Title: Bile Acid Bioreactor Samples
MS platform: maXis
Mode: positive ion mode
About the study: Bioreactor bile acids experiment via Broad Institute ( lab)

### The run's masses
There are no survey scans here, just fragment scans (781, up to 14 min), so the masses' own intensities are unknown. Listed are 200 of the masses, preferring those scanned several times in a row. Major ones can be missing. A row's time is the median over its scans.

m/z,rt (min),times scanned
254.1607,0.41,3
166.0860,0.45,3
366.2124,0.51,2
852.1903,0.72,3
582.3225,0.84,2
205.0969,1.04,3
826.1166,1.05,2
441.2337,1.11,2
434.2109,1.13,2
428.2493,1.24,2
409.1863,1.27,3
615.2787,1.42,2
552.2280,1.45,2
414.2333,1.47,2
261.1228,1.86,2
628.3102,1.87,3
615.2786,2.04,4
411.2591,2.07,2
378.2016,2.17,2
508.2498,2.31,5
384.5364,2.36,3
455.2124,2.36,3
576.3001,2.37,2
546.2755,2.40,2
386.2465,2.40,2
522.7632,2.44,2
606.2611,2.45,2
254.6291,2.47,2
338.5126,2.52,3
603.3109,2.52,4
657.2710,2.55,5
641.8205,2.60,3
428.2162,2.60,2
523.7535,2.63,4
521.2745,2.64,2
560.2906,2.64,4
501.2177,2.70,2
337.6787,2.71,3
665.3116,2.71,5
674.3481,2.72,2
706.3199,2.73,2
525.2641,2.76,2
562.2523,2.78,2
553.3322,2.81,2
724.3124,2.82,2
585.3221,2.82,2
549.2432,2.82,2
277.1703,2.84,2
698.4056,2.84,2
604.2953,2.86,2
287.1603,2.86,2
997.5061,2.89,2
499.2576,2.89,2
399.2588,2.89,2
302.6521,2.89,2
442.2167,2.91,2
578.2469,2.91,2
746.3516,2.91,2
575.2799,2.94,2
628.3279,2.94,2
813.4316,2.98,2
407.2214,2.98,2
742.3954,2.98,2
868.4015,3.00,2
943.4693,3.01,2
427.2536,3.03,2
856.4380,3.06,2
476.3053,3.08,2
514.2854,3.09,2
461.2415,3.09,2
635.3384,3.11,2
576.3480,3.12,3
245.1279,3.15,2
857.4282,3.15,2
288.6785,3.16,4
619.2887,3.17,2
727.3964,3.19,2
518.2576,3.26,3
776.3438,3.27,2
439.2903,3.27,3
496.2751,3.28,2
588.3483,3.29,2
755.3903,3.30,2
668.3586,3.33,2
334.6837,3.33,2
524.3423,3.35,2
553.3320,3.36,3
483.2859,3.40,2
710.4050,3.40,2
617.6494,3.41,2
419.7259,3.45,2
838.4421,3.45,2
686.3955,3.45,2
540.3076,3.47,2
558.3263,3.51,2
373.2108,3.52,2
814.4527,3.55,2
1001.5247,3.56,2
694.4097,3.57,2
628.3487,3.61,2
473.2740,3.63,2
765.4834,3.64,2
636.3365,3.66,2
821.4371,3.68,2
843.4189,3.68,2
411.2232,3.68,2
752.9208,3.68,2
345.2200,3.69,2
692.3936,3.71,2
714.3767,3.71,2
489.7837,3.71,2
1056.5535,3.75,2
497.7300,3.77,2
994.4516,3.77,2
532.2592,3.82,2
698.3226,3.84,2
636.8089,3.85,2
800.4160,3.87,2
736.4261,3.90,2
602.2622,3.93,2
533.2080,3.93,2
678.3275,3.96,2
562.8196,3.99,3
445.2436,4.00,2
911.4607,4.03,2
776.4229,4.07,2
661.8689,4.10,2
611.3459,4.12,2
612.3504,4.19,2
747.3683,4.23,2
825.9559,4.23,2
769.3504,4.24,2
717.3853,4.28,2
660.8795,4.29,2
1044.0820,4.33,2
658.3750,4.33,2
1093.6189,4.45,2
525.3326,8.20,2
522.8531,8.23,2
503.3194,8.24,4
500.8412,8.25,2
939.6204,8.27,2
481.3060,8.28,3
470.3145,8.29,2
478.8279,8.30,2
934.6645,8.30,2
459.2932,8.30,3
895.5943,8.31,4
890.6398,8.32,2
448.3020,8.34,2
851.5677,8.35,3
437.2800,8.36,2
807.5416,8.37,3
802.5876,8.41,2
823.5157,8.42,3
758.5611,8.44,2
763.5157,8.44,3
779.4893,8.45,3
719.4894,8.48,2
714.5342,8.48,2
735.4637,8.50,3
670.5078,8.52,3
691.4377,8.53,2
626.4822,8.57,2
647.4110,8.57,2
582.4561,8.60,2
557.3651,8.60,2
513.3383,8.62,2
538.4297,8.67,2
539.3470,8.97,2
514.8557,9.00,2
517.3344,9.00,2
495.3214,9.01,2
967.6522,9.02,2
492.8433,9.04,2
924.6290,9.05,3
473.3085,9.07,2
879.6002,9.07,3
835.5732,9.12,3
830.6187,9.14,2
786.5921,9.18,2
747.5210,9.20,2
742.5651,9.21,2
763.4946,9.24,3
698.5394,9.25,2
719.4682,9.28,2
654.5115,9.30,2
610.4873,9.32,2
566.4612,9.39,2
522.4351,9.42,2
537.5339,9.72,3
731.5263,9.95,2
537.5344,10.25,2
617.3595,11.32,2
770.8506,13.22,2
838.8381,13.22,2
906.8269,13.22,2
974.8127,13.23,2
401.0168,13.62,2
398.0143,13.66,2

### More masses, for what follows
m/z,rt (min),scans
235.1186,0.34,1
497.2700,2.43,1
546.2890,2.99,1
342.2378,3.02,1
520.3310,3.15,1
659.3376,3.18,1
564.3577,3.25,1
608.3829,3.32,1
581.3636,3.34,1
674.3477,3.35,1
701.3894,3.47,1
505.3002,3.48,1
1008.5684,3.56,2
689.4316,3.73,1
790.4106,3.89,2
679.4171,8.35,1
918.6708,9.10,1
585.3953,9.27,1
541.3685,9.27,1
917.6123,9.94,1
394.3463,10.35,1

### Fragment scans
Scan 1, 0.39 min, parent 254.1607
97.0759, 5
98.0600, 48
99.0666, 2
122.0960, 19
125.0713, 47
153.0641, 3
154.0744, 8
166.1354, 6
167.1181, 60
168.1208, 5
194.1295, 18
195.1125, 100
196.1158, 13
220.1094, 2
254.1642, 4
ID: Tentatively Verpacamide A, NC(N)=NCCCC1NC(=O)C2CCCN2C1=O or a related isomer (C11H19N5O2, [M+H]+). Class: Carboxylic acids and derivatives.
Fragment ions: 97.0759: C5H9N2+ | 98.0600: C5H8NO+ | 122.0960: C8H12N+ | 125.0713: C6H9N2O+ | 166.1354: C9H16N3+ | 167.1181: C9H15N2O+ | 194.1295: C10H16N3O+ | 195.1125: C10H15N2O2+

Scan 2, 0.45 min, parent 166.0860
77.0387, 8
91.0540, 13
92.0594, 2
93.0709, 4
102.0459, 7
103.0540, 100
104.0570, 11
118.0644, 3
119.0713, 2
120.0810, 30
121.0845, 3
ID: Level 3: C9H11NO2 | [M+H]+ | Phenylalanine or isomer | C(N)(Cc1ccccc1)C(=O)O. (Carboxylic acids and derivatives).
Fragment ions: 91.0540: C7H7+ | 93.0709: C7H9+ | 103.0540: C8H7+ | 120.0810: C8H10N+

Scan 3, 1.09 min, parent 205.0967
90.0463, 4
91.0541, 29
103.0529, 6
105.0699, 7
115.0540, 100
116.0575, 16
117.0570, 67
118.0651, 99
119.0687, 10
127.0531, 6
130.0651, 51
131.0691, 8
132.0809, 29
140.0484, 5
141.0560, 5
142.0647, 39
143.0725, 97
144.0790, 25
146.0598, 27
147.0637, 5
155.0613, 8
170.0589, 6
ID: [M+H]+, C11H12N2O2, NC(Cc1c[nH]c2ccccc12)C(=O)O, Tryptophan [level 2]. (Organoheterocyclic compounds > Indoles and derivatives).
Fragment ions: 91.0541: C7H7+ | 103.0529: C8H7+ | 105.0699: C8H9+ | 115.0540: C9H7+ | 118.0651: C8H8N+ from *c1c[nH]c2ccccc12 | 127.0531: C10H7+ | 130.0651: C9H8N+ indolylmethyl (quinolinium) | 132.0809: C9H10N+ from *Cc1c[nH]c2ccccc12 | 140.0484: C10H6N+ | 142.0647: C10H8N+ | 144.0790: C10H10N+ | 146.0598: C9H8NO+ | 155.0613: C10H7N2+ | 170.0589: C11H8NO+

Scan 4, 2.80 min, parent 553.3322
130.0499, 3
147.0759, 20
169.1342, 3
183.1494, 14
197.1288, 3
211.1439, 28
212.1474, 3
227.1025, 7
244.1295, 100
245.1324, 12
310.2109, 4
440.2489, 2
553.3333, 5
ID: Tentatively CC(C)CC(N)C(=O)N1CCCC1C(=O)NC(C(=O)N1CCCC1C(=O)NC(CCC(N)=O)C(=O)O)C(C)C or a related isomer (C26H44N6O7, [M+H]+).
Fragment ions: 147.0759: C5H11N2O3+ | 183.1494: C10H19N2O+ | 211.1439: C11H19N2O2+ | 244.1295: C10H18N3O4+ | 553.3333: C26H45N6O7+ (precursor)

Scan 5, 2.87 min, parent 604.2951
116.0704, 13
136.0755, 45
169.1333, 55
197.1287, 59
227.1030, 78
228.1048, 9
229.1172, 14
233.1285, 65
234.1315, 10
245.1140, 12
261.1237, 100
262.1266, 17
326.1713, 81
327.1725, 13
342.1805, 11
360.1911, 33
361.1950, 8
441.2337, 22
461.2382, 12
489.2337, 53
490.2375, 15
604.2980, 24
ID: Likely beta-casochemotide-1, CC(C)C(NC(=O)C1CCCN1C(=O)C(N)Cc1ccc(O)cc1)C(=O)NC(CCC(=O)O)C(=O)N1CCCC1C(=O)O or a close isomer (C29H41N5O9, [M+H]+). Class: Polypeptides.
Fragment ions: 116.0704: C5H10NO2+ | 136.0755: C8H10NO+ | 169.1333: C9H17N2O+ | 197.1287: C10H17N2O2+ | 227.1030: C10H15N2O4+ | 229.1172: C10H17N2O4+ | 233.1285: C13H17N2O2+ | 245.1140: C10H17N2O5+ | 261.1237: C14H17N2O3+ | 489.2337: C24H33N4O7+ | 604.2980: C29H42N5O9+ (precursor)

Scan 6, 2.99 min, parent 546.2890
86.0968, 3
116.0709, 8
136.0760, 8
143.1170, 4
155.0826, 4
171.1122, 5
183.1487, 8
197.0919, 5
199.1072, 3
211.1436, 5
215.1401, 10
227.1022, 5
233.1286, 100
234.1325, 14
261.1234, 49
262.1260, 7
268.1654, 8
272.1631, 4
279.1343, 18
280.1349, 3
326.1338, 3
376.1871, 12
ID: Tentatively CC(N)C(=O)NC(C(=O)N1CCCC1C(=O)NC(Cc1ccc(O)cc1)C(=O)N1CCCC1C(=O)O)C(C)C or a related isomer (C27H39N5O7, [M+H]+). Class: Polypeptides. A better scan would help confirm this.
Fragment ions: 116.0709: C5H10NO2+ | 136.0760: C8H10NO+ | 155.0826: C7H11N2O2+ | 171.1122: C8H15N2O2+ | 183.1487: C10H19N2O+ | 197.0919: C9H13N2O3+ | 211.1436: C11H19N2O2+ | 215.1401: C10H19N2O3+ | 227.1022: C10H15N2O4+ | 233.1286: C13H17N2O2+ | 261.1234: C14H17N2O3+ | 268.1654: C13H22N3O3+ | 279.1343: C14H19N2O4+

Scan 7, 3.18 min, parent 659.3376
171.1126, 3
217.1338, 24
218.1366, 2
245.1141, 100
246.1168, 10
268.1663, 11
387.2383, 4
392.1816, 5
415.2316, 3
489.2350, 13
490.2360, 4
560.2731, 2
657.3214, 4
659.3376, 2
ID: Likely CC(NC(=O)C(N)C(C)C)C(=O)N1CCCC1C(=O)NC(Cc1ccccc1)C(=O)N1CCCC1C(=O)NC(CCC(=O)O)C(=O)O or a close isomer (C32H46N6O9, [M+H]+). Class: Carboxylic acids and derivatives.
Fragment ions: 217.1338: C13H17N2O+ | 659.3376: C32H47N6O9+ (precursor)

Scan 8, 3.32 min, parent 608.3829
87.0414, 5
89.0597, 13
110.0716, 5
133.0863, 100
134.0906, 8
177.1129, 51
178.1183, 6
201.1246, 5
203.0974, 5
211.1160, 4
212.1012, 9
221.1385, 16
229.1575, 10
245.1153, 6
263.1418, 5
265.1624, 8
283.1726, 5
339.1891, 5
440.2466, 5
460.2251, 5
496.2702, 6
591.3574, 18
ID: Likely HO-PEG13-OH, OCCOCCOCCOCCOCCOCCOCCOCCOCCOCCOCCOCCOCCO (C26H54O14, [M+NH4]+).
Fragment ions: 89.0597: C4H9O2+ from *CCOCCO | 133.0863: C6H13O3+ from *CCOCCOCCO | 177.1129: C8H17O4+ from *CCOCCOCCOCCO | 211.1160: C8H19O6+ | 221.1385: C10H21O5+ from *CCOCCOCCOCCOCCO | 229.1575: C16H21O+ | 245.1153: C15H17O3+ | 263.1418: C19H19O+ | 265.1624: C12H25O6+ from *CCOCCOCCOCCOCCOCCO | 283.1726: C12H27O7+ from *OCCOCCOCCOCCOCCOCCO | 591.3574: C26H55O14+
Possible structures for C26H54O14 [M+NH4]+ (probability): HO-PEG13-OH, OCCOCCOCCOCCOCCOCCOCCOCCOCCOCCOCCOCCOCCO: 0.76 | none of these: 0.24

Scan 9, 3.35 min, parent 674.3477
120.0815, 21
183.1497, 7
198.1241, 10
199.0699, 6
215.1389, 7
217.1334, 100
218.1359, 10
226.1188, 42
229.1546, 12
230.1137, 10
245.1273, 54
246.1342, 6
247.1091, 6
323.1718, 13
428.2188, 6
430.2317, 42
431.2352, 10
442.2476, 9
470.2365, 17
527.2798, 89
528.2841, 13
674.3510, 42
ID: Likely CC(C)C(NC(=O)C(CO)NC(=O)C(CCC(N)=O)NC(=O)C1CCCN1C(=O)C1CCCN1C(=O)C(N)Cc1ccccc1)C(=O)O or a close isomer (C32H47N7O9, [M+H]+). Class: Polypeptides.
Fragment ions: 120.0815: C8H10N+ | 183.1497: C10H19N2O+ | 198.1241: C9H16N3O2+ | 215.1389: C10H19N2O3+ | 217.1334: C13H17N2O+ | 226.1188: C10H16N3O3+ | 229.1546: C11H21N2O3+ | 245.1273: C14H17N2O2+ | 674.3510: C32H48N7O9+ (precursor)

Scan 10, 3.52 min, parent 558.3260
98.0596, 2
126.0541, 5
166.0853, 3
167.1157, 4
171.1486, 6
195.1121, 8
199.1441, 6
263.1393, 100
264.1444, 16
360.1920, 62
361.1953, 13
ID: Likely CC(C)C(N)C(=O)NC(C(=O)N1CCCC1C(=O)N1CCCC1C(=O)NC(Cc1ccccc1)C(=O)O)C(C)C or a close isomer (C29H43N5O6, [M+H]+). Class: Polypeptides.
Fragment ions: 126.0541: C6H8NO2+ | 171.1486: C9H19N2O+ | 195.1121: C10H15N2O2+ | 199.1441: C10H19N2O2+ | 263.1393: C14H19N2O3+ | 360.1920: C19H26N3O4+

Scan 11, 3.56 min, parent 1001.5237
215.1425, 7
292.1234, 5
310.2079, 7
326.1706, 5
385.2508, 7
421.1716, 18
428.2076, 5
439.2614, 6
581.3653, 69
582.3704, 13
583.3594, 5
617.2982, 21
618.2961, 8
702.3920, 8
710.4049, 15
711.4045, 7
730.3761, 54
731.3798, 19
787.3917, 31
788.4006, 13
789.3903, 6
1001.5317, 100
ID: Tentatively CC(C)CC(NC(=O)C(NC(=O)C1CCCN1C(=O)C(CCC(=O)O)NC(=O)C(CCC(N)=O)NC(=O)C(N)Cc1ccc(O)cc1)C(C)C)C(=O)NCC(=O)N1CCCC1C(=O)NC(C(=O)O)C(C)C or a related isomer (C47H72N10O14, [M+H]+). Class: Carboxylic acids and derivatives.
Fragment ions: 215.1425: C15H19O+ | 1001.5317: C47H73N10O14+ (precursor)
Possible structures for C47H72N10O14 [M+H]+ (probability): CC(C)CC(NC(=O)C(NC(=O)C1CCCN1C(=O)C(CCC(=O)O)NC(=O)C(CCC(N)=O)NC(=O)C(N)Cc1ccc(O)cc1)C(C)C)C(=O)NCC(=O)N1CCCC1C(=O)NC(C(=O)O)C(C)C: 0.43 | none of these: 0.57

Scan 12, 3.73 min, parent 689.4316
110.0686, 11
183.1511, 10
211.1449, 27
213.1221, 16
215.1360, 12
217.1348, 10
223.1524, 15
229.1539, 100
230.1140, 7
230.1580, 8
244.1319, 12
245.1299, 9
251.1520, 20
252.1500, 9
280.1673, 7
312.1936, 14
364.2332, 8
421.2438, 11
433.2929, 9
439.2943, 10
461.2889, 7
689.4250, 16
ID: Tentatively CC(C)CC(N)C(=O)NC(Cc1cnc[nH]1)C(=O)NC(CC(C)C)C(=O)N1CCCC1C(=O)NC(CC(C)C)C(=O)N1CCCC1C(=O)O or a related isomer (C34H56N8O7, [M+H]+).
Fragment ions: 183.1511: C10H19N2O+ | 211.1449: C11H19N2O2+ | 217.1348: C13H17N2O+ | 252.1500: C16H18N3+

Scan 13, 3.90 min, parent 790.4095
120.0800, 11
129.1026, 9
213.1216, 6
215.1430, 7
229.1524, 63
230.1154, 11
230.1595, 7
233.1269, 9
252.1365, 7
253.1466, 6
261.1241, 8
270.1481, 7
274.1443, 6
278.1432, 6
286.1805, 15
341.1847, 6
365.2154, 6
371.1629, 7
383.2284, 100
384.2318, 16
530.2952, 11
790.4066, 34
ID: Likely CCC(C)C(NC(=O)C1CCCN1C(=O)CNC(=O)C1CCCN1C(=O)C(Cc1ccccc1)NC(=O)C1CCCN1C(=O)C(N)Cc1ccc(O)cc1)C(=O)O or a close isomer (C41H55N7O9, [M+H]+).
Fragment ions: 120.0800: C8H10N+ | 129.1026: C6H13N2O+ | 215.1430: C15H19O+ | 229.1524: C11H21N2O3+ | 230.1595: C9H20N5O2+ | 253.1466: C15H17N4+ | 261.1241: C14H17N2O3+ | 278.1432: C9H20N5O5+ | 790.4066: C41H56N7O9+ (precursor)

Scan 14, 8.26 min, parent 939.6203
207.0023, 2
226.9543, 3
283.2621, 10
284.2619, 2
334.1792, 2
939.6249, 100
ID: Tentatively CCCCCCCCCCCCCCCC(=O)OCCOCCOCCOCCOCCOCCOCCOCCOCCOCCOCCOCCOCCOCCOCCO or a related isomer (C46H92O17, [M+Na]+). Class: Fatty Acyls. This ion alone may not settle the call.
Fragment ions: 283.2621: C18H35O2+ | 939.6249: C46H92NaO17+ (precursor)

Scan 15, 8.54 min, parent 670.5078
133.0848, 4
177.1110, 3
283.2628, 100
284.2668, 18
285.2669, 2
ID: Likely CCCCCCCCCCCCCCCC(=O)OCCOCCOCCOCCOCCOCCOCCOCCOCCO or a close isomer (C34H68O11, [M+NH4]+). Class: Fatty Acyls.
Fragment ions: 283.2628: C18H35O2+

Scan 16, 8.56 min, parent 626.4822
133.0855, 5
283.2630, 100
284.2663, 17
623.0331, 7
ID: Tentatively CCCCCCCCCCCCCCCC(=O)OCCOCCOCCOCCOCCOCCOCCOCCO or a related isomer (C32H64O10, [M+NH4]+). Class: Fatty Acyls.
Fragment ions: 133.0855: C6H13O3+ | 283.2630: C18H35O2+

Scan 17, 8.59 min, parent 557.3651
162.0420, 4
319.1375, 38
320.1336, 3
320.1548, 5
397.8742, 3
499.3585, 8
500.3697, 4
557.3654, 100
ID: Likely CCCCCCCCCCCCCCCC(=O)OCCOCCOCCOCCOCCOCC(=O)O or a close isomer (C28H54O9, [M+Na]+).

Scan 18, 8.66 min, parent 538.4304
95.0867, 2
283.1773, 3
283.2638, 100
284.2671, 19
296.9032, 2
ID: Likely CCCCCCCCCCCCCCCC(=O)OCCOCCOCCOCCOCCOCCO or a close isomer (C28H56O8, [M+NH4]+). Class: Fatty Acyls.
Fragment ions: 283.2638: C18H35O2+

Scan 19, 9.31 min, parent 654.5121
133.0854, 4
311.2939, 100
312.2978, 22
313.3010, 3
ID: Likely CCCCCCCCCCCCCCCCCC(=O)OCCOCCOCCOCCOCCOCCOCCOCCO or a close isomer (C34H68O10, [M+NH4]+). Class: Fatty Acyls.
Fragment ions: 311.2939: C20H39O2+

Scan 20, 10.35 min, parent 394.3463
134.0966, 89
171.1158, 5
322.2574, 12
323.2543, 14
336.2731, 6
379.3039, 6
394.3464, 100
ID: Likely DODPA, CC(C)(C)CC(C)(C)c1ccc(Nc2ccc(C(C)(C)CC(C)(C)C)cc2)cc1 (C28H43N, [M+H]+). Class: Benzene and substituted derivatives. A better scan would help confirm this.
Fragment ions: 134.0966: C9H12N+ | 171.1158: C13H15+ | 394.3464: C28H44N+ (precursor)
Possible structures for C28H43N [M+H]+ (probability): DODPA, CC(C)(C)CC(C)(C)c1ccc(Nc2ccc(C(C)(C)CC(C)(C)C)cc2)cc1: 0.76 | CCC(C)CC(C)(C)c1ccc(Nc2ccc(C(C)(C)CC(C)(C)C)cc2)cc1: 0.06 | none of these: 0.18

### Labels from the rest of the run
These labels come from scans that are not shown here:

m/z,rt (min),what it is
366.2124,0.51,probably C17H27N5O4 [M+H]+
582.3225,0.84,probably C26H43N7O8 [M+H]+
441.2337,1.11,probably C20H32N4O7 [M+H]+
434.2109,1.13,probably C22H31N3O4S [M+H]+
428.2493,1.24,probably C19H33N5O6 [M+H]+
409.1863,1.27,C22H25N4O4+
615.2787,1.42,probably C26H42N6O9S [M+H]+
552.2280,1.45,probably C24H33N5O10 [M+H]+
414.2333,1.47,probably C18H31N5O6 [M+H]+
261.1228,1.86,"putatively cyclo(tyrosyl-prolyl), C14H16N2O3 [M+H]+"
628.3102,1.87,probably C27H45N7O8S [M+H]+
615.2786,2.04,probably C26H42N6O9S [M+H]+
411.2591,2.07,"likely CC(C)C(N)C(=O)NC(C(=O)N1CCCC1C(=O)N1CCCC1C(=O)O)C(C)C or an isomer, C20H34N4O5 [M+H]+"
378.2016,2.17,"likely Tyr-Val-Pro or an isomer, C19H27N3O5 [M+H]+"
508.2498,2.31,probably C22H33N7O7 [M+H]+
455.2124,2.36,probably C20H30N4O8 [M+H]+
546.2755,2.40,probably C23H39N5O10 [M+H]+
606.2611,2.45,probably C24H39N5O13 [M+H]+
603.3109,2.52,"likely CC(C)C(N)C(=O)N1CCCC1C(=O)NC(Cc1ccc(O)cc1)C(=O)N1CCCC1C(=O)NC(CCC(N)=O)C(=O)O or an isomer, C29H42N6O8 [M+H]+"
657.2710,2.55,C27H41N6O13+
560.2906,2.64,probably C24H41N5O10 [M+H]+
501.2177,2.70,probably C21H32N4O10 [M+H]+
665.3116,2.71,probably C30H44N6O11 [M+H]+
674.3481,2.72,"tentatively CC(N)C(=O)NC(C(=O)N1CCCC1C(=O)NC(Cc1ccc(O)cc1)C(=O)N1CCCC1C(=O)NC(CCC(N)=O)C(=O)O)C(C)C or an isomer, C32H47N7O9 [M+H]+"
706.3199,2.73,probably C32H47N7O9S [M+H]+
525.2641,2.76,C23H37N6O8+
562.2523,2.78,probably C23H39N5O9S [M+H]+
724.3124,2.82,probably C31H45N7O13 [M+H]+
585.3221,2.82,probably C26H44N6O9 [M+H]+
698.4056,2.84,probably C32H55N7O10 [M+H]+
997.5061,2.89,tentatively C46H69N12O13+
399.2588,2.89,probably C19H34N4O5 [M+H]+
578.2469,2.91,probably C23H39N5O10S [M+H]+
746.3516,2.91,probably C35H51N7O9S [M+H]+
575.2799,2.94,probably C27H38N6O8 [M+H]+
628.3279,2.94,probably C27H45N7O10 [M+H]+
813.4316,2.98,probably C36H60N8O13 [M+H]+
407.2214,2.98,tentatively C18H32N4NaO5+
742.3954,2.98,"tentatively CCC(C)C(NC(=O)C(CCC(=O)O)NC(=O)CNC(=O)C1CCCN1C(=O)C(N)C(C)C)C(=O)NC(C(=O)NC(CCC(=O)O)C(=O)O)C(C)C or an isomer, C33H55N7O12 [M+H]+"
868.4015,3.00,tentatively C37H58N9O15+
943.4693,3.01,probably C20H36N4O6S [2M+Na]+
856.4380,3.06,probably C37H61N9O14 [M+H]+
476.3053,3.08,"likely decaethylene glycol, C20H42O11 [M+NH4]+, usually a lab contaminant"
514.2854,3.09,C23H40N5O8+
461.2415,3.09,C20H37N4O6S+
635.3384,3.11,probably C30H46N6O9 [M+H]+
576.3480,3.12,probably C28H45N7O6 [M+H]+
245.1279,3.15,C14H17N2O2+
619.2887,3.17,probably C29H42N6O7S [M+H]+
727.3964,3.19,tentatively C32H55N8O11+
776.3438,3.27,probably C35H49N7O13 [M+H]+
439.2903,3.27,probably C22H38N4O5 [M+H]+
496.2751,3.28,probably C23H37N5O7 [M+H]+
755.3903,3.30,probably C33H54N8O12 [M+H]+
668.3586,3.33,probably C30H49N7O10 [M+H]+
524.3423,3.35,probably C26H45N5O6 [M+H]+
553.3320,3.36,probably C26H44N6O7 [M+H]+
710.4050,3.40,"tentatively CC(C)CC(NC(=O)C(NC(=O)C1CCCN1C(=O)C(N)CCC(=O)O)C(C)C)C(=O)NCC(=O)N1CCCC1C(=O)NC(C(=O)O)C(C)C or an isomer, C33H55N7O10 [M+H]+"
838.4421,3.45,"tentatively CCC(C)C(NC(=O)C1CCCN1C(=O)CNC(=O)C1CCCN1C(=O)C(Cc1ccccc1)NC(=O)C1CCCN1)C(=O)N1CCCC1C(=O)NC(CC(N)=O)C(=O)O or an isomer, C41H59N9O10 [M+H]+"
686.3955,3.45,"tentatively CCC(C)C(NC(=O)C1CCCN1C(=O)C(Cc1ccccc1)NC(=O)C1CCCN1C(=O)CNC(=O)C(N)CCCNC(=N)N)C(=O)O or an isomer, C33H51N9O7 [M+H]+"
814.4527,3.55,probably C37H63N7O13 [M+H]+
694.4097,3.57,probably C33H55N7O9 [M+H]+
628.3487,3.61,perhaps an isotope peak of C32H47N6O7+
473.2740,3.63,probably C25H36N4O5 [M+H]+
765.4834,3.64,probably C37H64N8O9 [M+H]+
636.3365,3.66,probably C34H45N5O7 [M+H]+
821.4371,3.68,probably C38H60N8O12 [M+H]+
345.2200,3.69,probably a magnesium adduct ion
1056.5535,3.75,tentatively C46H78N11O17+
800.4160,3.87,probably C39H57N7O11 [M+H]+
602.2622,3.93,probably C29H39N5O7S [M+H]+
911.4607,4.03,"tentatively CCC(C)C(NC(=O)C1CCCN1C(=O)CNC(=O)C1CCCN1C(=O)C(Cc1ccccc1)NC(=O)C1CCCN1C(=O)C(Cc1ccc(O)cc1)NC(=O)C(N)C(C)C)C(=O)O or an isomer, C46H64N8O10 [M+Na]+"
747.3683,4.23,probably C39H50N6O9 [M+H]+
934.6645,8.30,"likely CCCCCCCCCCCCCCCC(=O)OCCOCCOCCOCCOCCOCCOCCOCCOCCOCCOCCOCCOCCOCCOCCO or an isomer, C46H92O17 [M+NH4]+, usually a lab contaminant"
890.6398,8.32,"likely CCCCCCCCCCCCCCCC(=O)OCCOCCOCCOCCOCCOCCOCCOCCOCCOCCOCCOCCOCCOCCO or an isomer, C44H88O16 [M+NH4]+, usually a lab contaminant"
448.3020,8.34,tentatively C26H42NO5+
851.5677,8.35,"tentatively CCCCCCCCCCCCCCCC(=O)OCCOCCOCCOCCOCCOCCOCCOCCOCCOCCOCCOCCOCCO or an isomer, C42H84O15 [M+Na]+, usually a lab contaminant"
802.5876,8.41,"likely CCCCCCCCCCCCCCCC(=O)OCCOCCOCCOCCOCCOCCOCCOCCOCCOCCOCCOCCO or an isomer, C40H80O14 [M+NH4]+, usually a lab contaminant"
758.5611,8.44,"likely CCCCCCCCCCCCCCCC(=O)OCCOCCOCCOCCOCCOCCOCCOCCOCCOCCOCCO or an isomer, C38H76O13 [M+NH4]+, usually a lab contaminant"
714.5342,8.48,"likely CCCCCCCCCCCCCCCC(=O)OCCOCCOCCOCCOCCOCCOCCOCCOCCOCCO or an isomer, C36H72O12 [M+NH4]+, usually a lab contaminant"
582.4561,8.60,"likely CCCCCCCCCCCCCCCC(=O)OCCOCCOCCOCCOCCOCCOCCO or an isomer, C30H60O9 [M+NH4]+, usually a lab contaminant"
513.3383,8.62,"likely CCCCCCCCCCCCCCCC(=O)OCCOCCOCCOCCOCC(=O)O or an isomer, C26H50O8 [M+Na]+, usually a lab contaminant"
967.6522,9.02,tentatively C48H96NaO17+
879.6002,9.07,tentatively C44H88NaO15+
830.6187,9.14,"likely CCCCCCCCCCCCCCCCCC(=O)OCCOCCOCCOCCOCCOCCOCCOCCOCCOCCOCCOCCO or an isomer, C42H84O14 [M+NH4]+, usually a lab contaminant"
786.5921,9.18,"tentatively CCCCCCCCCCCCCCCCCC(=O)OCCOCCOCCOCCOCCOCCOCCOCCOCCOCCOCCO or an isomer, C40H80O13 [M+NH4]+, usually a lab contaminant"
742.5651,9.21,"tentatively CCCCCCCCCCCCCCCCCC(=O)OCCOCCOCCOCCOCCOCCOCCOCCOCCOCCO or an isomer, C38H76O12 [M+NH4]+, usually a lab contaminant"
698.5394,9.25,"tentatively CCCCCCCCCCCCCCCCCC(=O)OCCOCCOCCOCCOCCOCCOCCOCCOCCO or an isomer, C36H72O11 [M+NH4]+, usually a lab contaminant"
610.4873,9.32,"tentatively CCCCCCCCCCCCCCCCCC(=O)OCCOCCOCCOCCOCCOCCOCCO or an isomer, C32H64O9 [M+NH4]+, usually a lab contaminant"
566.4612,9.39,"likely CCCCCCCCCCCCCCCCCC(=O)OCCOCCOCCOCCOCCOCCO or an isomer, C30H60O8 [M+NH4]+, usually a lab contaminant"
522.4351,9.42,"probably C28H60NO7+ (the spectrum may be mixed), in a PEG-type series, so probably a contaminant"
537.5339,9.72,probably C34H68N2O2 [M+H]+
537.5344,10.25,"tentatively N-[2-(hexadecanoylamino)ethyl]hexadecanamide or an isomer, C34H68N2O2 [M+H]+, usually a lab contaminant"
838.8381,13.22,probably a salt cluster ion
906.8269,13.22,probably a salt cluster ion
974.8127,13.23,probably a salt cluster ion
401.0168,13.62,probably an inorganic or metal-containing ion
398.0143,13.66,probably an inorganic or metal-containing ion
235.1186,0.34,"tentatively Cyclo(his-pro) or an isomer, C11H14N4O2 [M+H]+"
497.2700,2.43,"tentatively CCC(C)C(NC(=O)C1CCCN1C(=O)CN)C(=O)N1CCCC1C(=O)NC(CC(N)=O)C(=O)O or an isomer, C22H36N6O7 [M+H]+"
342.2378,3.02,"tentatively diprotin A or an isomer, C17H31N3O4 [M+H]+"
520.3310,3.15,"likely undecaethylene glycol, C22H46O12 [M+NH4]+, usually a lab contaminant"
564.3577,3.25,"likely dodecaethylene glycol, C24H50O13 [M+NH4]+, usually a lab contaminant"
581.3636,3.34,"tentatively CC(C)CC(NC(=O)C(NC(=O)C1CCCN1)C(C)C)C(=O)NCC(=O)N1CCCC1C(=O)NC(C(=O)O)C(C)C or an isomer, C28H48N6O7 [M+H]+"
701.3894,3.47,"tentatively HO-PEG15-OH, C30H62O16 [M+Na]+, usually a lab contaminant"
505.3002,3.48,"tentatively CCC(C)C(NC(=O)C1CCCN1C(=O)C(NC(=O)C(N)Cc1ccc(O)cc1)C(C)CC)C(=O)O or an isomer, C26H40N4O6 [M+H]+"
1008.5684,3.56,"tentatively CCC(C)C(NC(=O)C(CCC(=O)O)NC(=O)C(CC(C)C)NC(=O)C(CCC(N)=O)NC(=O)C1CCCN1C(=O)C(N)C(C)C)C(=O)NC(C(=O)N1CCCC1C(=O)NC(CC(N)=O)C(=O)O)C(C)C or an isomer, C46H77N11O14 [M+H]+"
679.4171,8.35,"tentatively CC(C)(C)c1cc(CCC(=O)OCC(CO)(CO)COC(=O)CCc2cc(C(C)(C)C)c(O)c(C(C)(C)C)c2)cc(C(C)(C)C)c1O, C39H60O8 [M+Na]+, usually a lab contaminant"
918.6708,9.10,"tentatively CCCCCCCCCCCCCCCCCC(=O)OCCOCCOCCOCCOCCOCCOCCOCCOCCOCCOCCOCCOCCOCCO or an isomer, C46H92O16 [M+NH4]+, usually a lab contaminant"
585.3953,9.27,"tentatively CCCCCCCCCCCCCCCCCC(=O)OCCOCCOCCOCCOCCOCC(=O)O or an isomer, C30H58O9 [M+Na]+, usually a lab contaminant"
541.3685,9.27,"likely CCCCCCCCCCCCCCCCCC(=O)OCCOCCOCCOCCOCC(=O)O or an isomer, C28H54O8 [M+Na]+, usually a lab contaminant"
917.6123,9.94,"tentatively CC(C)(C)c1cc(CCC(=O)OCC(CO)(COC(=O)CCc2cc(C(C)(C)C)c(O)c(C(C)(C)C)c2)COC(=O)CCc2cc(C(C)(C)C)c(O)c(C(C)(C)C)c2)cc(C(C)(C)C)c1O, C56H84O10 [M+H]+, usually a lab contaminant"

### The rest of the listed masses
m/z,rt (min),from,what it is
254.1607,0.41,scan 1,"tentatively Verpacamide A or an isomer, C11H19N5O2 [M+H]+"
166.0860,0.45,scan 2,"tentatively Phenylalanine or an isomer, C9H11NO2 [M+H]+"
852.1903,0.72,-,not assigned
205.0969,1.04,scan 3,"putatively Tryptophan, C11H12N2O2 [M+H]+"
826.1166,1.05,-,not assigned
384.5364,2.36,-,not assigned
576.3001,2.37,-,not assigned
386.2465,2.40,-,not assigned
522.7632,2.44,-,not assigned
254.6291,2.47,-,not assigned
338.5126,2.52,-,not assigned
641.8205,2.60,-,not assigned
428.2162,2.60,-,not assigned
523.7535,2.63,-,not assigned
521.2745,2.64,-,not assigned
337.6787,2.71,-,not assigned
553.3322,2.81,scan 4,"tentatively CC(C)CC(N)C(=O)N1CCCC1C(=O)NC(C(=O)N1CCCC1C(=O)NC(CCC(N)=O)C(=O)O)C(C)C or an isomer, C26H44N6O7 [M+H]+"
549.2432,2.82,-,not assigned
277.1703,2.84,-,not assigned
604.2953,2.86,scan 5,"likely beta-casochemotide-1 or an isomer, C29H41N5O9 [M+H]+"
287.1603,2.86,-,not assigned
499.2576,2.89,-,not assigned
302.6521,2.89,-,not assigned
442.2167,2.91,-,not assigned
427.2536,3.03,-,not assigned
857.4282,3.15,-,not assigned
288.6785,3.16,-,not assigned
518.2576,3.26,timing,probably [M+Na]+ of the molecule that gives 496.2751 (C23H37N5O7)
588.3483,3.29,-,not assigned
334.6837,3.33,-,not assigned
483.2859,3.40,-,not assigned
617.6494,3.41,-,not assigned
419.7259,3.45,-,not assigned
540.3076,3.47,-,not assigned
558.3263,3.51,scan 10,"likely CC(C)C(N)C(=O)NC(C(=O)N1CCCC1C(=O)N1CCCC1C(=O)NC(Cc1ccccc1)C(=O)O)C(C)C or an isomer, C29H43N5O6 [M+H]+"
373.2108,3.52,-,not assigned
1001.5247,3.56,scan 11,"tentatively CC(C)CC(NC(=O)C(NC(=O)C1CCCN1C(=O)C(CCC(=O)O)NC(=O)C(CCC(N)=O)NC(=O)C(N)Cc1ccc(O)cc1)C(C)C)C(=O)NCC(=O)N1CCCC1C(=O)NC(C(=O)O)C(C)C or an isomer, C47H72N10O14 [M+H]+"
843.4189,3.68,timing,probably [M+Na]+ of the molecule that gives 821.4371 (C38H60N8O12)
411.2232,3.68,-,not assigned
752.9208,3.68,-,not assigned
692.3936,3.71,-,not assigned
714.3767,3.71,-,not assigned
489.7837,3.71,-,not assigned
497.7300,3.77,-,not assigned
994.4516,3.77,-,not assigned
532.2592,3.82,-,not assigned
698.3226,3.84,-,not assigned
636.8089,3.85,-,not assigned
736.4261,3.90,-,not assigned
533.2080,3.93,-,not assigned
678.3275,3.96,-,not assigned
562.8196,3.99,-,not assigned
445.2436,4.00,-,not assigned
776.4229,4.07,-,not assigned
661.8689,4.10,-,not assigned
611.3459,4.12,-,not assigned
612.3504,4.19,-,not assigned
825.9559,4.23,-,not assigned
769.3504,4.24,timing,probably [M+Na]+ of the molecule that gives 747.3683 (C39H50N6O9)
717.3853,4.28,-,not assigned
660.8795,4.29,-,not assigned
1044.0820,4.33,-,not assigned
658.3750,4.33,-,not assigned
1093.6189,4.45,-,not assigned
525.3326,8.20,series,"probably a PEG-type polymer or detergent, in a series 44.026 Da apart in neutral mass"
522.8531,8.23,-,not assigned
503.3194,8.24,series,"probably a PEG-type polymer or detergent, in a series 44.026 Da apart in neutral mass"
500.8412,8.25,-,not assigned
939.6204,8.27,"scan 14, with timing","probably [M+Na]+ of the molecule that gives 934.6645 (C46H92O17), usually a lab contaminant"
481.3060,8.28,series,"probably a PEG-type polymer or detergent, in a series 44.026 Da apart in neutral mass"
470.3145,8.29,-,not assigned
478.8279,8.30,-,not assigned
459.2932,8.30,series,"probably a PEG-type polymer or detergent, in a series 44.026 Da apart in neutral mass"
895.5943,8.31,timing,"probably [M+Na]+ of the molecule that gives 890.6398 (C44H88O16), usually a lab contaminant"
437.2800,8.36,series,"probably a PEG-type polymer or detergent, in a series 44.026 Da apart in neutral mass"
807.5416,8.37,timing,"probably [M+Na]+ of the molecule that gives 802.5876 (C40H80O14), usually a lab contaminant"
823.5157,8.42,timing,"probably [M+K]+ of the molecule that gives 802.5876 (C40H80O14), usually a lab contaminant"
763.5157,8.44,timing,"probably [M+Na]+ of the molecule that gives 758.5611 (C38H76O13), usually a lab contaminant"
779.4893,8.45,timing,"probably [M+K]+ of the molecule that gives 758.5611 (C38H76O13), usually a lab contaminant"
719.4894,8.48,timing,"probably [M+Na]+ of the molecule that gives 714.5342 (C36H72O12), usually a lab contaminant"
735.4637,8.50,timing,"probably [M+K]+ of the molecule that gives 714.5342 (C36H72O12), usually a lab contaminant"
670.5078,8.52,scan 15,"likely CCCCCCCCCCCCCCCC(=O)OCCOCCOCCOCCOCCOCCOCCOCCOCCO or an isomer, C34H68O11 [M+NH4]+, usually a lab contaminant"
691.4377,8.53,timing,"probably [M+K]+ of the molecule that gives 670.5078 (C34H68O11), usually a lab contaminant"
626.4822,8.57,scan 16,"tentatively CCCCCCCCCCCCCCCC(=O)OCCOCCOCCOCCOCCOCCOCCOCCO or an isomer, C32H64O10 [M+NH4]+, usually a lab contaminant"
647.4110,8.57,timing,"probably [M+K]+ of the molecule that gives 626.4822 (C32H64O10), usually a lab contaminant"
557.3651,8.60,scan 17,"likely CCCCCCCCCCCCCCCC(=O)OCCOCCOCCOCCOCCOCC(=O)O or an isomer, C28H54O9 [M+Na]+, usually a lab contaminant"
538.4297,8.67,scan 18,"likely CCCCCCCCCCCCCCCC(=O)OCCOCCOCCOCCOCCOCCO or an isomer, C28H56O8 [M+NH4]+, usually a lab contaminant"
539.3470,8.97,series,"probably a PEG-type polymer or detergent, in a series 44.026 Da apart in neutral mass"
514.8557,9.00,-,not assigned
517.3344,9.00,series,"probably a PEG-type polymer or detergent, in a series 44.026 Da apart in neutral mass"
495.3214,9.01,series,"probably a PEG-type polymer or detergent, in a series 44.026 Da apart in neutral mass"
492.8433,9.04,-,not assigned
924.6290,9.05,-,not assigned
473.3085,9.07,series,"probably a PEG-type polymer or detergent, in a series 44.026 Da apart in neutral mass"
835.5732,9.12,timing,"probably [M+Na]+ of the molecule that gives 830.6187 (C42H84O14), usually a lab contaminant"
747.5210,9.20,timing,"probably [M+Na]+ of the molecule that gives 742.5651 (C38H76O12), usually a lab contaminant"
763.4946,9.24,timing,"probably [M+K]+ of the molecule that gives 742.5651 (C38H76O12), usually a lab contaminant"
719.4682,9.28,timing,"probably [M+K]+ of the molecule that gives 698.5394 (C36H72O11), usually a lab contaminant"
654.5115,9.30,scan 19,"likely CCCCCCCCCCCCCCCCCC(=O)OCCOCCOCCOCCOCCOCCOCCOCCO or an isomer, C34H68O10 [M+NH4]+, usually a lab contaminant"
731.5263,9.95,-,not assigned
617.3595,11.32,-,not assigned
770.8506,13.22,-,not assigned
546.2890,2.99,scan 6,"tentatively CC(N)C(=O)NC(C(=O)N1CCCC1C(=O)NC(Cc1ccc(O)cc1)C(=O)N1CCCC1C(=O)O)C(C)C or an isomer, C27H39N5O7 [M+H]+"
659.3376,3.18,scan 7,"likely CC(NC(=O)C(N)C(C)C)C(=O)N1CCCC1C(=O)NC(Cc1ccccc1)C(=O)N1CCCC1C(=O)NC(CCC(=O)O)C(=O)O or an isomer, C32H46N6O9 [M+H]+"
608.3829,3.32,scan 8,"likely HO-PEG13-OH, C26H54O14 [M+NH4]+, usually a lab contaminant"
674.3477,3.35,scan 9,"likely CC(C)C(NC(=O)C(CO)NC(=O)C(CCC(N)=O)NC(=O)C1CCCN1C(=O)C1CCCN1C(=O)C(N)Cc1ccccc1)C(=O)O or an isomer, C32H47N7O9 [M+H]+"
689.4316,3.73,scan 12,"tentatively CC(C)CC(N)C(=O)NC(Cc1cnc[nH]1)C(=O)NC(CC(C)C)C(=O)N1CCCC1C(=O)NC(CC(C)C)C(=O)N1CCCC1C(=O)O or an isomer, C34H56N8O7 [M+H]+"
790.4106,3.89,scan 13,"likely CCC(C)C(NC(=O)C1CCCN1C(=O)CNC(=O)C1CCCN1C(=O)C(Cc1ccccc1)NC(=O)C1CCCN1C(=O)C(N)Cc1ccc(O)cc1)C(=O)O or an isomer, C41H55N7O9 [M+H]+"
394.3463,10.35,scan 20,"likely DODPA, C28H43N [M+H]+, usually a lab contaminant"

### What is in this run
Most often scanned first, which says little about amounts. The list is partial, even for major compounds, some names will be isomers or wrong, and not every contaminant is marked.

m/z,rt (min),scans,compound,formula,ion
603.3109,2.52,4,likely CC(C)C(N)C(=O)N1CCCC1C(=O)NC(Cc1ccc(O)cc1)C(=O)N1CCCC1C(=O)NC(CCC(N)=O)C(=O)O or an isomer,C29H42N6O8,[M+H]+
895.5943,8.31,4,"likely CCCCCCCCCCCCCCCC(=O)OCCOCCOCCOCCOCCOCCOCCOCCOCCOCCOCCOCCOCCOCCO or an isomer, usually a lab contaminant",C44H88O16,probably [M+Na]+
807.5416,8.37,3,"likely CCCCCCCCCCCCCCCC(=O)OCCOCCOCCOCCOCCOCCOCCOCCOCCOCCOCCOCCO or an isomer, usually a lab contaminant",C40H80O14,probably [M+Na]+
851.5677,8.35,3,"tentatively CCCCCCCCCCCCCCCC(=O)OCCOCCOCCOCCOCCOCCOCCOCCOCCOCCOCCOCCOCCO or an isomer, usually a lab contaminant",C42H84O15,[M+Na]+
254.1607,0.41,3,tentatively Verpacamide A or an isomer,C11H19N5O2,[M+H]+
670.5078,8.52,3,"likely CCCCCCCCCCCCCCCC(=O)OCCOCCOCCOCCOCCOCCOCCOCCOCCO or an isomer, usually a lab contaminant",C34H68O11,[M+NH4]+
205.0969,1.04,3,putatively Tryptophan,C11H12N2O2,[M+H]+
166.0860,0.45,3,tentatively Phenylalanine or an isomer,C9H11NO2,[M+H]+
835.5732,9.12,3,"likely CCCCCCCCCCCCCCCCCC(=O)OCCOCCOCCOCCOCCOCCOCCOCCOCCOCCOCCOCCO or an isomer, usually a lab contaminant",C42H84O14,probably [M+Na]+
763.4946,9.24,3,"tentatively CCCCCCCCCCCCCCCCCC(=O)OCCOCCOCCOCCOCCOCCOCCOCCOCCOCCO or an isomer, usually a lab contaminant",C38H76O12,probably [M+K]+
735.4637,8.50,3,"likely CCCCCCCCCCCCCCCC(=O)OCCOCCOCCOCCOCCOCCOCCOCCOCCOCCO or an isomer, usually a lab contaminant",C36H72O12,probably [M+K]+
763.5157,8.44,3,"likely CCCCCCCCCCCCCCCC(=O)OCCOCCOCCOCCOCCOCCOCCOCCOCCOCCOCCO or an isomer, usually a lab contaminant",C38H76O13,probably [M+Na]+
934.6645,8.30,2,"likely CCCCCCCCCCCCCCCC(=O)OCCOCCOCCOCCOCCOCCOCCOCCOCCOCCOCCOCCOCCOCCOCCO or an isomer, usually a lab contaminant",C46H92O17,[M+NH4]+
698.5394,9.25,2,"tentatively CCCCCCCCCCCCCCCCCC(=O)OCCOCCOCCOCCOCCOCCOCCOCCOCCO or an isomer, usually a lab contaminant",C36H72O11,[M+NH4]+
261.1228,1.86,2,putatively cyclo(tyrosyl-prolyl),C14H16N2O3,[M+H]+
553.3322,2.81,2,tentatively CC(C)CC(N)C(=O)N1CCCC1C(=O)NC(C(=O)N1CCCC1C(=O)NC(CCC(N)=O)C(=O)O)C(C)C or an isomer,C26H44N6O7,[M+H]+
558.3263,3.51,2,likely CC(C)C(N)C(=O)NC(C(=O)N1CCCC1C(=O)N1CCCC1C(=O)NC(Cc1ccccc1)C(=O)O)C(C)C or an isomer,C29H43N5O6,[M+H]+
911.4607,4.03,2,tentatively CCC(C)C(NC(=O)C1CCCN1C(=O)CNC(=O)C1CCCN1C(=O)C(Cc1ccccc1)NC(=O)C1CCCN1C(=O)C(Cc1ccc(O)cc1)NC(=O)C(N)C(C)C)C(=O)O or an isomer,C46H64N8O10,[M+Na]+
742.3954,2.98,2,tentatively CCC(C)C(NC(=O)C(CCC(=O)O)NC(=O)CNC(=O)C1CCCN1C(=O)C(N)C(C)C)C(=O)NC(C(=O)NC(CCC(=O)O)C(=O)O)C(C)C or an isomer,C33H55N7O12,[M+H]+
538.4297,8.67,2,"likely CCCCCCCCCCCCCCCC(=O)OCCOCCOCCOCCOCCOCCO or an isomer, usually a lab contaminant",C28H56O8,[M+NH4]+
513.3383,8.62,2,"likely CCCCCCCCCCCCCCCC(=O)OCCOCCOCCOCCOCC(=O)O or an isomer, usually a lab contaminant",C26H50O8,[M+Na]+
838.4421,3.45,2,tentatively CCC(C)C(NC(=O)C1CCCN1C(=O)CNC(=O)C1CCCN1C(=O)C(Cc1ccccc1)NC(=O)C1CCCN1)C(=O)N1CCCC1C(=O)NC(CC(N)=O)C(=O)O or an isomer,C41H59N9O10,[M+H]+
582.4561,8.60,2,"likely CCCCCCCCCCCCCCCC(=O)OCCOCCOCCOCCOCCOCCOCCO or an isomer, usually a lab contaminant",C30H60O9,[M+NH4]+
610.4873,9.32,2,"tentatively CCCCCCCCCCCCCCCCCC(=O)OCCOCCOCCOCCOCCOCCOCCO or an isomer, usually a lab contaminant",C32H64O9,[M+NH4]+
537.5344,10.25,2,"tentatively N-[2-(hexadecanoylamino)ethyl]hexadecanamide or an isomer, usually a lab contaminant",C34H68N2O2,[M+H]+
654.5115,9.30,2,"likely CCCCCCCCCCCCCCCCCC(=O)OCCOCCOCCOCCOCCOCCOCCOCCO or an isomer, usually a lab contaminant",C34H68O10,[M+NH4]+
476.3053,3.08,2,"likely decaethylene glycol, usually a lab contaminant",C20H42O11,[M+NH4]+
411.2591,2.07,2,likely CC(C)C(N)C(=O)NC(C(=O)N1CCCC1C(=O)N1CCCC1C(=O)O)C(C)C or an isomer,C20H34N4O5,[M+H]+
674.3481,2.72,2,tentatively CC(N)C(=O)NC(C(=O)N1CCCC1C(=O)NC(Cc1ccc(O)cc1)C(=O)N1CCCC1C(=O)NC(CCC(N)=O)C(=O)O)C(C)C or an isomer,C32H47N7O9,[M+H]+
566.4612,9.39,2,"likely CCCCCCCCCCCCCCCCCC(=O)OCCOCCOCCOCCOCCOCCO or an isomer, usually a lab contaminant",C30H60O8,[M+NH4]+
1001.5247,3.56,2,tentatively CC(C)CC(NC(=O)C(NC(=O)C1CCCN1C(=O)C(CCC(=O)O)NC(=O)C(CCC(N)=O)NC(=O)C(N)Cc1ccc(O)cc1)C(C)C)C(=O)NCC(=O)N1CCCC1C(=O)NC(C(=O)O)C(C)C or an isomer,C47H72N10O14,[M+H]+
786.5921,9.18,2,"tentatively CCCCCCCCCCCCCCCCCC(=O)OCCOCCOCCOCCOCCOCCOCCOCCOCCOCCOCCO or an isomer, usually a lab contaminant",C40H80O13,[M+NH4]+
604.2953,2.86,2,likely beta-casochemotide-1 or an isomer,C29H41N5O9,[M+H]+
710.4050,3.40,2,tentatively CC(C)CC(NC(=O)C(NC(=O)C1CCCN1C(=O)C(N)CCC(=O)O)C(C)C)C(=O)NCC(=O)N1CCCC1C(=O)NC(C(=O)O)C(C)C or an isomer,C33H55N7O10,[M+H]+
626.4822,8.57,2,"tentatively CCCCCCCCCCCCCCCC(=O)OCCOCCOCCOCCOCCOCCOCCOCCO or an isomer, usually a lab contaminant",C32H64O10,[M+NH4]+
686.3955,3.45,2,tentatively CCC(C)C(NC(=O)C1CCCN1C(=O)C(Cc1ccccc1)NC(=O)C1CCCN1C(=O)CNC(=O)C(N)CCCNC(=N)N)C(=O)O or an isomer,C33H51N9O7,[M+H]+
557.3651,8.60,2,"likely CCCCCCCCCCCCCCCC(=O)OCCOCCOCCOCCOCCOCC(=O)O or an isomer, usually a lab contaminant",C28H54O9,[M+Na]+
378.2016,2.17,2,likely Tyr-Val-Pro or an isomer,C19H27N3O5,[M+H]+
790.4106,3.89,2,likely CCC(C)C(NC(=O)C1CCCN1C(=O)CNC(=O)C1CCCN1C(=O)C(Cc1ccccc1)NC(=O)C1CCCN1C(=O)C(N)Cc1ccc(O)cc1)C(=O)O or an isomer,C41H55N7O9,[M+H]+
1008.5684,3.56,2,tentatively CCC(C)C(NC(=O)C(CCC(=O)O)NC(=O)C(CC(C)C)NC(=O)C(CCC(N)=O)NC(=O)C1CCCN1C(=O)C(N)C(C)C)C(=O)NC(C(=O)N1CCCC1C(=O)NC(CC(N)=O)C(=O)O)C(C)C or an isomer,C46H77N11O14,[M+H]+
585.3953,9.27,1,"tentatively CCCCCCCCCCCCCCCCCC(=O)OCCOCCOCCOCCOCCOCC(=O)O or an isomer, usually a lab contaminant",C30H58O9,[M+Na]+
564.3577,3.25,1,"likely dodecaethylene glycol, usually a lab contaminant",C24H50O13,[M+NH4]+
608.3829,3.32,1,"likely HO-PEG13-OH, usually a lab contaminant",C26H54O14,[M+NH4]+
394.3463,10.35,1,"likely DODPA, usually a lab contaminant",C28H43N,[M+H]+
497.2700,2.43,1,tentatively CCC(C)C(NC(=O)C1CCCN1C(=O)CN)C(=O)N1CCCC1C(=O)NC(CC(N)=O)C(=O)O or an isomer,C22H36N6O7,[M+H]+
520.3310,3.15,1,"likely undecaethylene glycol, usually a lab contaminant",C22H46O12,[M+NH4]+
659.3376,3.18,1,likely CC(NC(=O)C(N)C(C)C)C(=O)N1CCCC1C(=O)NC(Cc1ccccc1)C(=O)N1CCCC1C(=O)NC(CCC(=O)O)C(=O)O or an isomer,C32H46N6O9,[M+H]+
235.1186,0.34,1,tentatively Cyclo(his-pro) or an isomer,C11H14N4O2,[M+H]+
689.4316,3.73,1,tentatively CC(C)CC(N)C(=O)NC(Cc1cnc[nH]1)C(=O)NC(CC(C)C)C(=O)N1CCCC1C(=O)NC(CC(C)C)C(=O)N1CCCC1C(=O)O or an isomer,C34H56N8O7,[M+H]+
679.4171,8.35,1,"tentatively CC(C)(C)c1cc(CCC(=O)OCC(CO)(CO)COC(=O)CCc2cc(C(C)(C)C)c(O)c(C(C)(C)C)c2)cc(C(C)(C)C)c1O, usually a lab contaminant",C39H60O8,[M+Na]+
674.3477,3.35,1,likely CC(C)C(NC(=O)C(CO)NC(=O)C(CCC(N)=O)NC(=O)C1CCCN1C(=O)C1CCCN1C(=O)C(N)Cc1ccccc1)C(=O)O or an isomer,C32H47N7O9,[M+H]+
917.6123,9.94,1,"tentatively CC(C)(C)c1cc(CCC(=O)OCC(CO)(COC(=O)CCc2cc(C(C)(C)C)c(O)c(C(C)(C)C)c2)COC(=O)CCc2cc(C(C)(C)C)c(O)c(C(C)(C)C)c2)cc(C(C)(C)C)c1O, usually a lab contaminant",C56H84O10,[M+H]+
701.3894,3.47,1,"tentatively HO-PEG15-OH, usually a lab contaminant",C30H62O16,[M+Na]+
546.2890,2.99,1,tentatively CC(N)C(=O)NC(C(=O)N1CCCC1C(=O)NC(Cc1ccc(O)cc1)C(=O)N1CCCC1C(=O)O)C(C)C or an isomer,C27H39N5O7,[M+H]+
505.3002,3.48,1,tentatively CCC(C)C(NC(=O)C1CCCN1C(=O)C(NC(=O)C(N)Cc1ccc(O)cc1)C(C)CC)C(=O)O or an isomer,C26H40N4O6,[M+H]+
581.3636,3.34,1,tentatively CC(C)CC(NC(=O)C(NC(=O)C1CCCN1)C(C)C)C(=O)NCC(=O)N1CCCC1C(=O)NC(C(=O)O)C(C)C or an isomer,C28H48N6O7,[M+H]+
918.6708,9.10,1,"tentatively CCCCCCCCCCCCCCCCCC(=O)OCCOCCOCCOCCOCCOCCOCCOCCOCCOCCOCCOCCOCCOCCO or an isomer, usually a lab contaminant",C46H92O16,[M+NH4]+
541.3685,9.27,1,"likely CCCCCCCCCCCCCCCCCC(=O)OCCOCCOCCOCCOCC(=O)O or an isomer, usually a lab contaminant",C28H54O8,[M+Na]+
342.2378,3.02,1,tentatively diprotin A or an isomer,C17H31N3O4,[M+H]+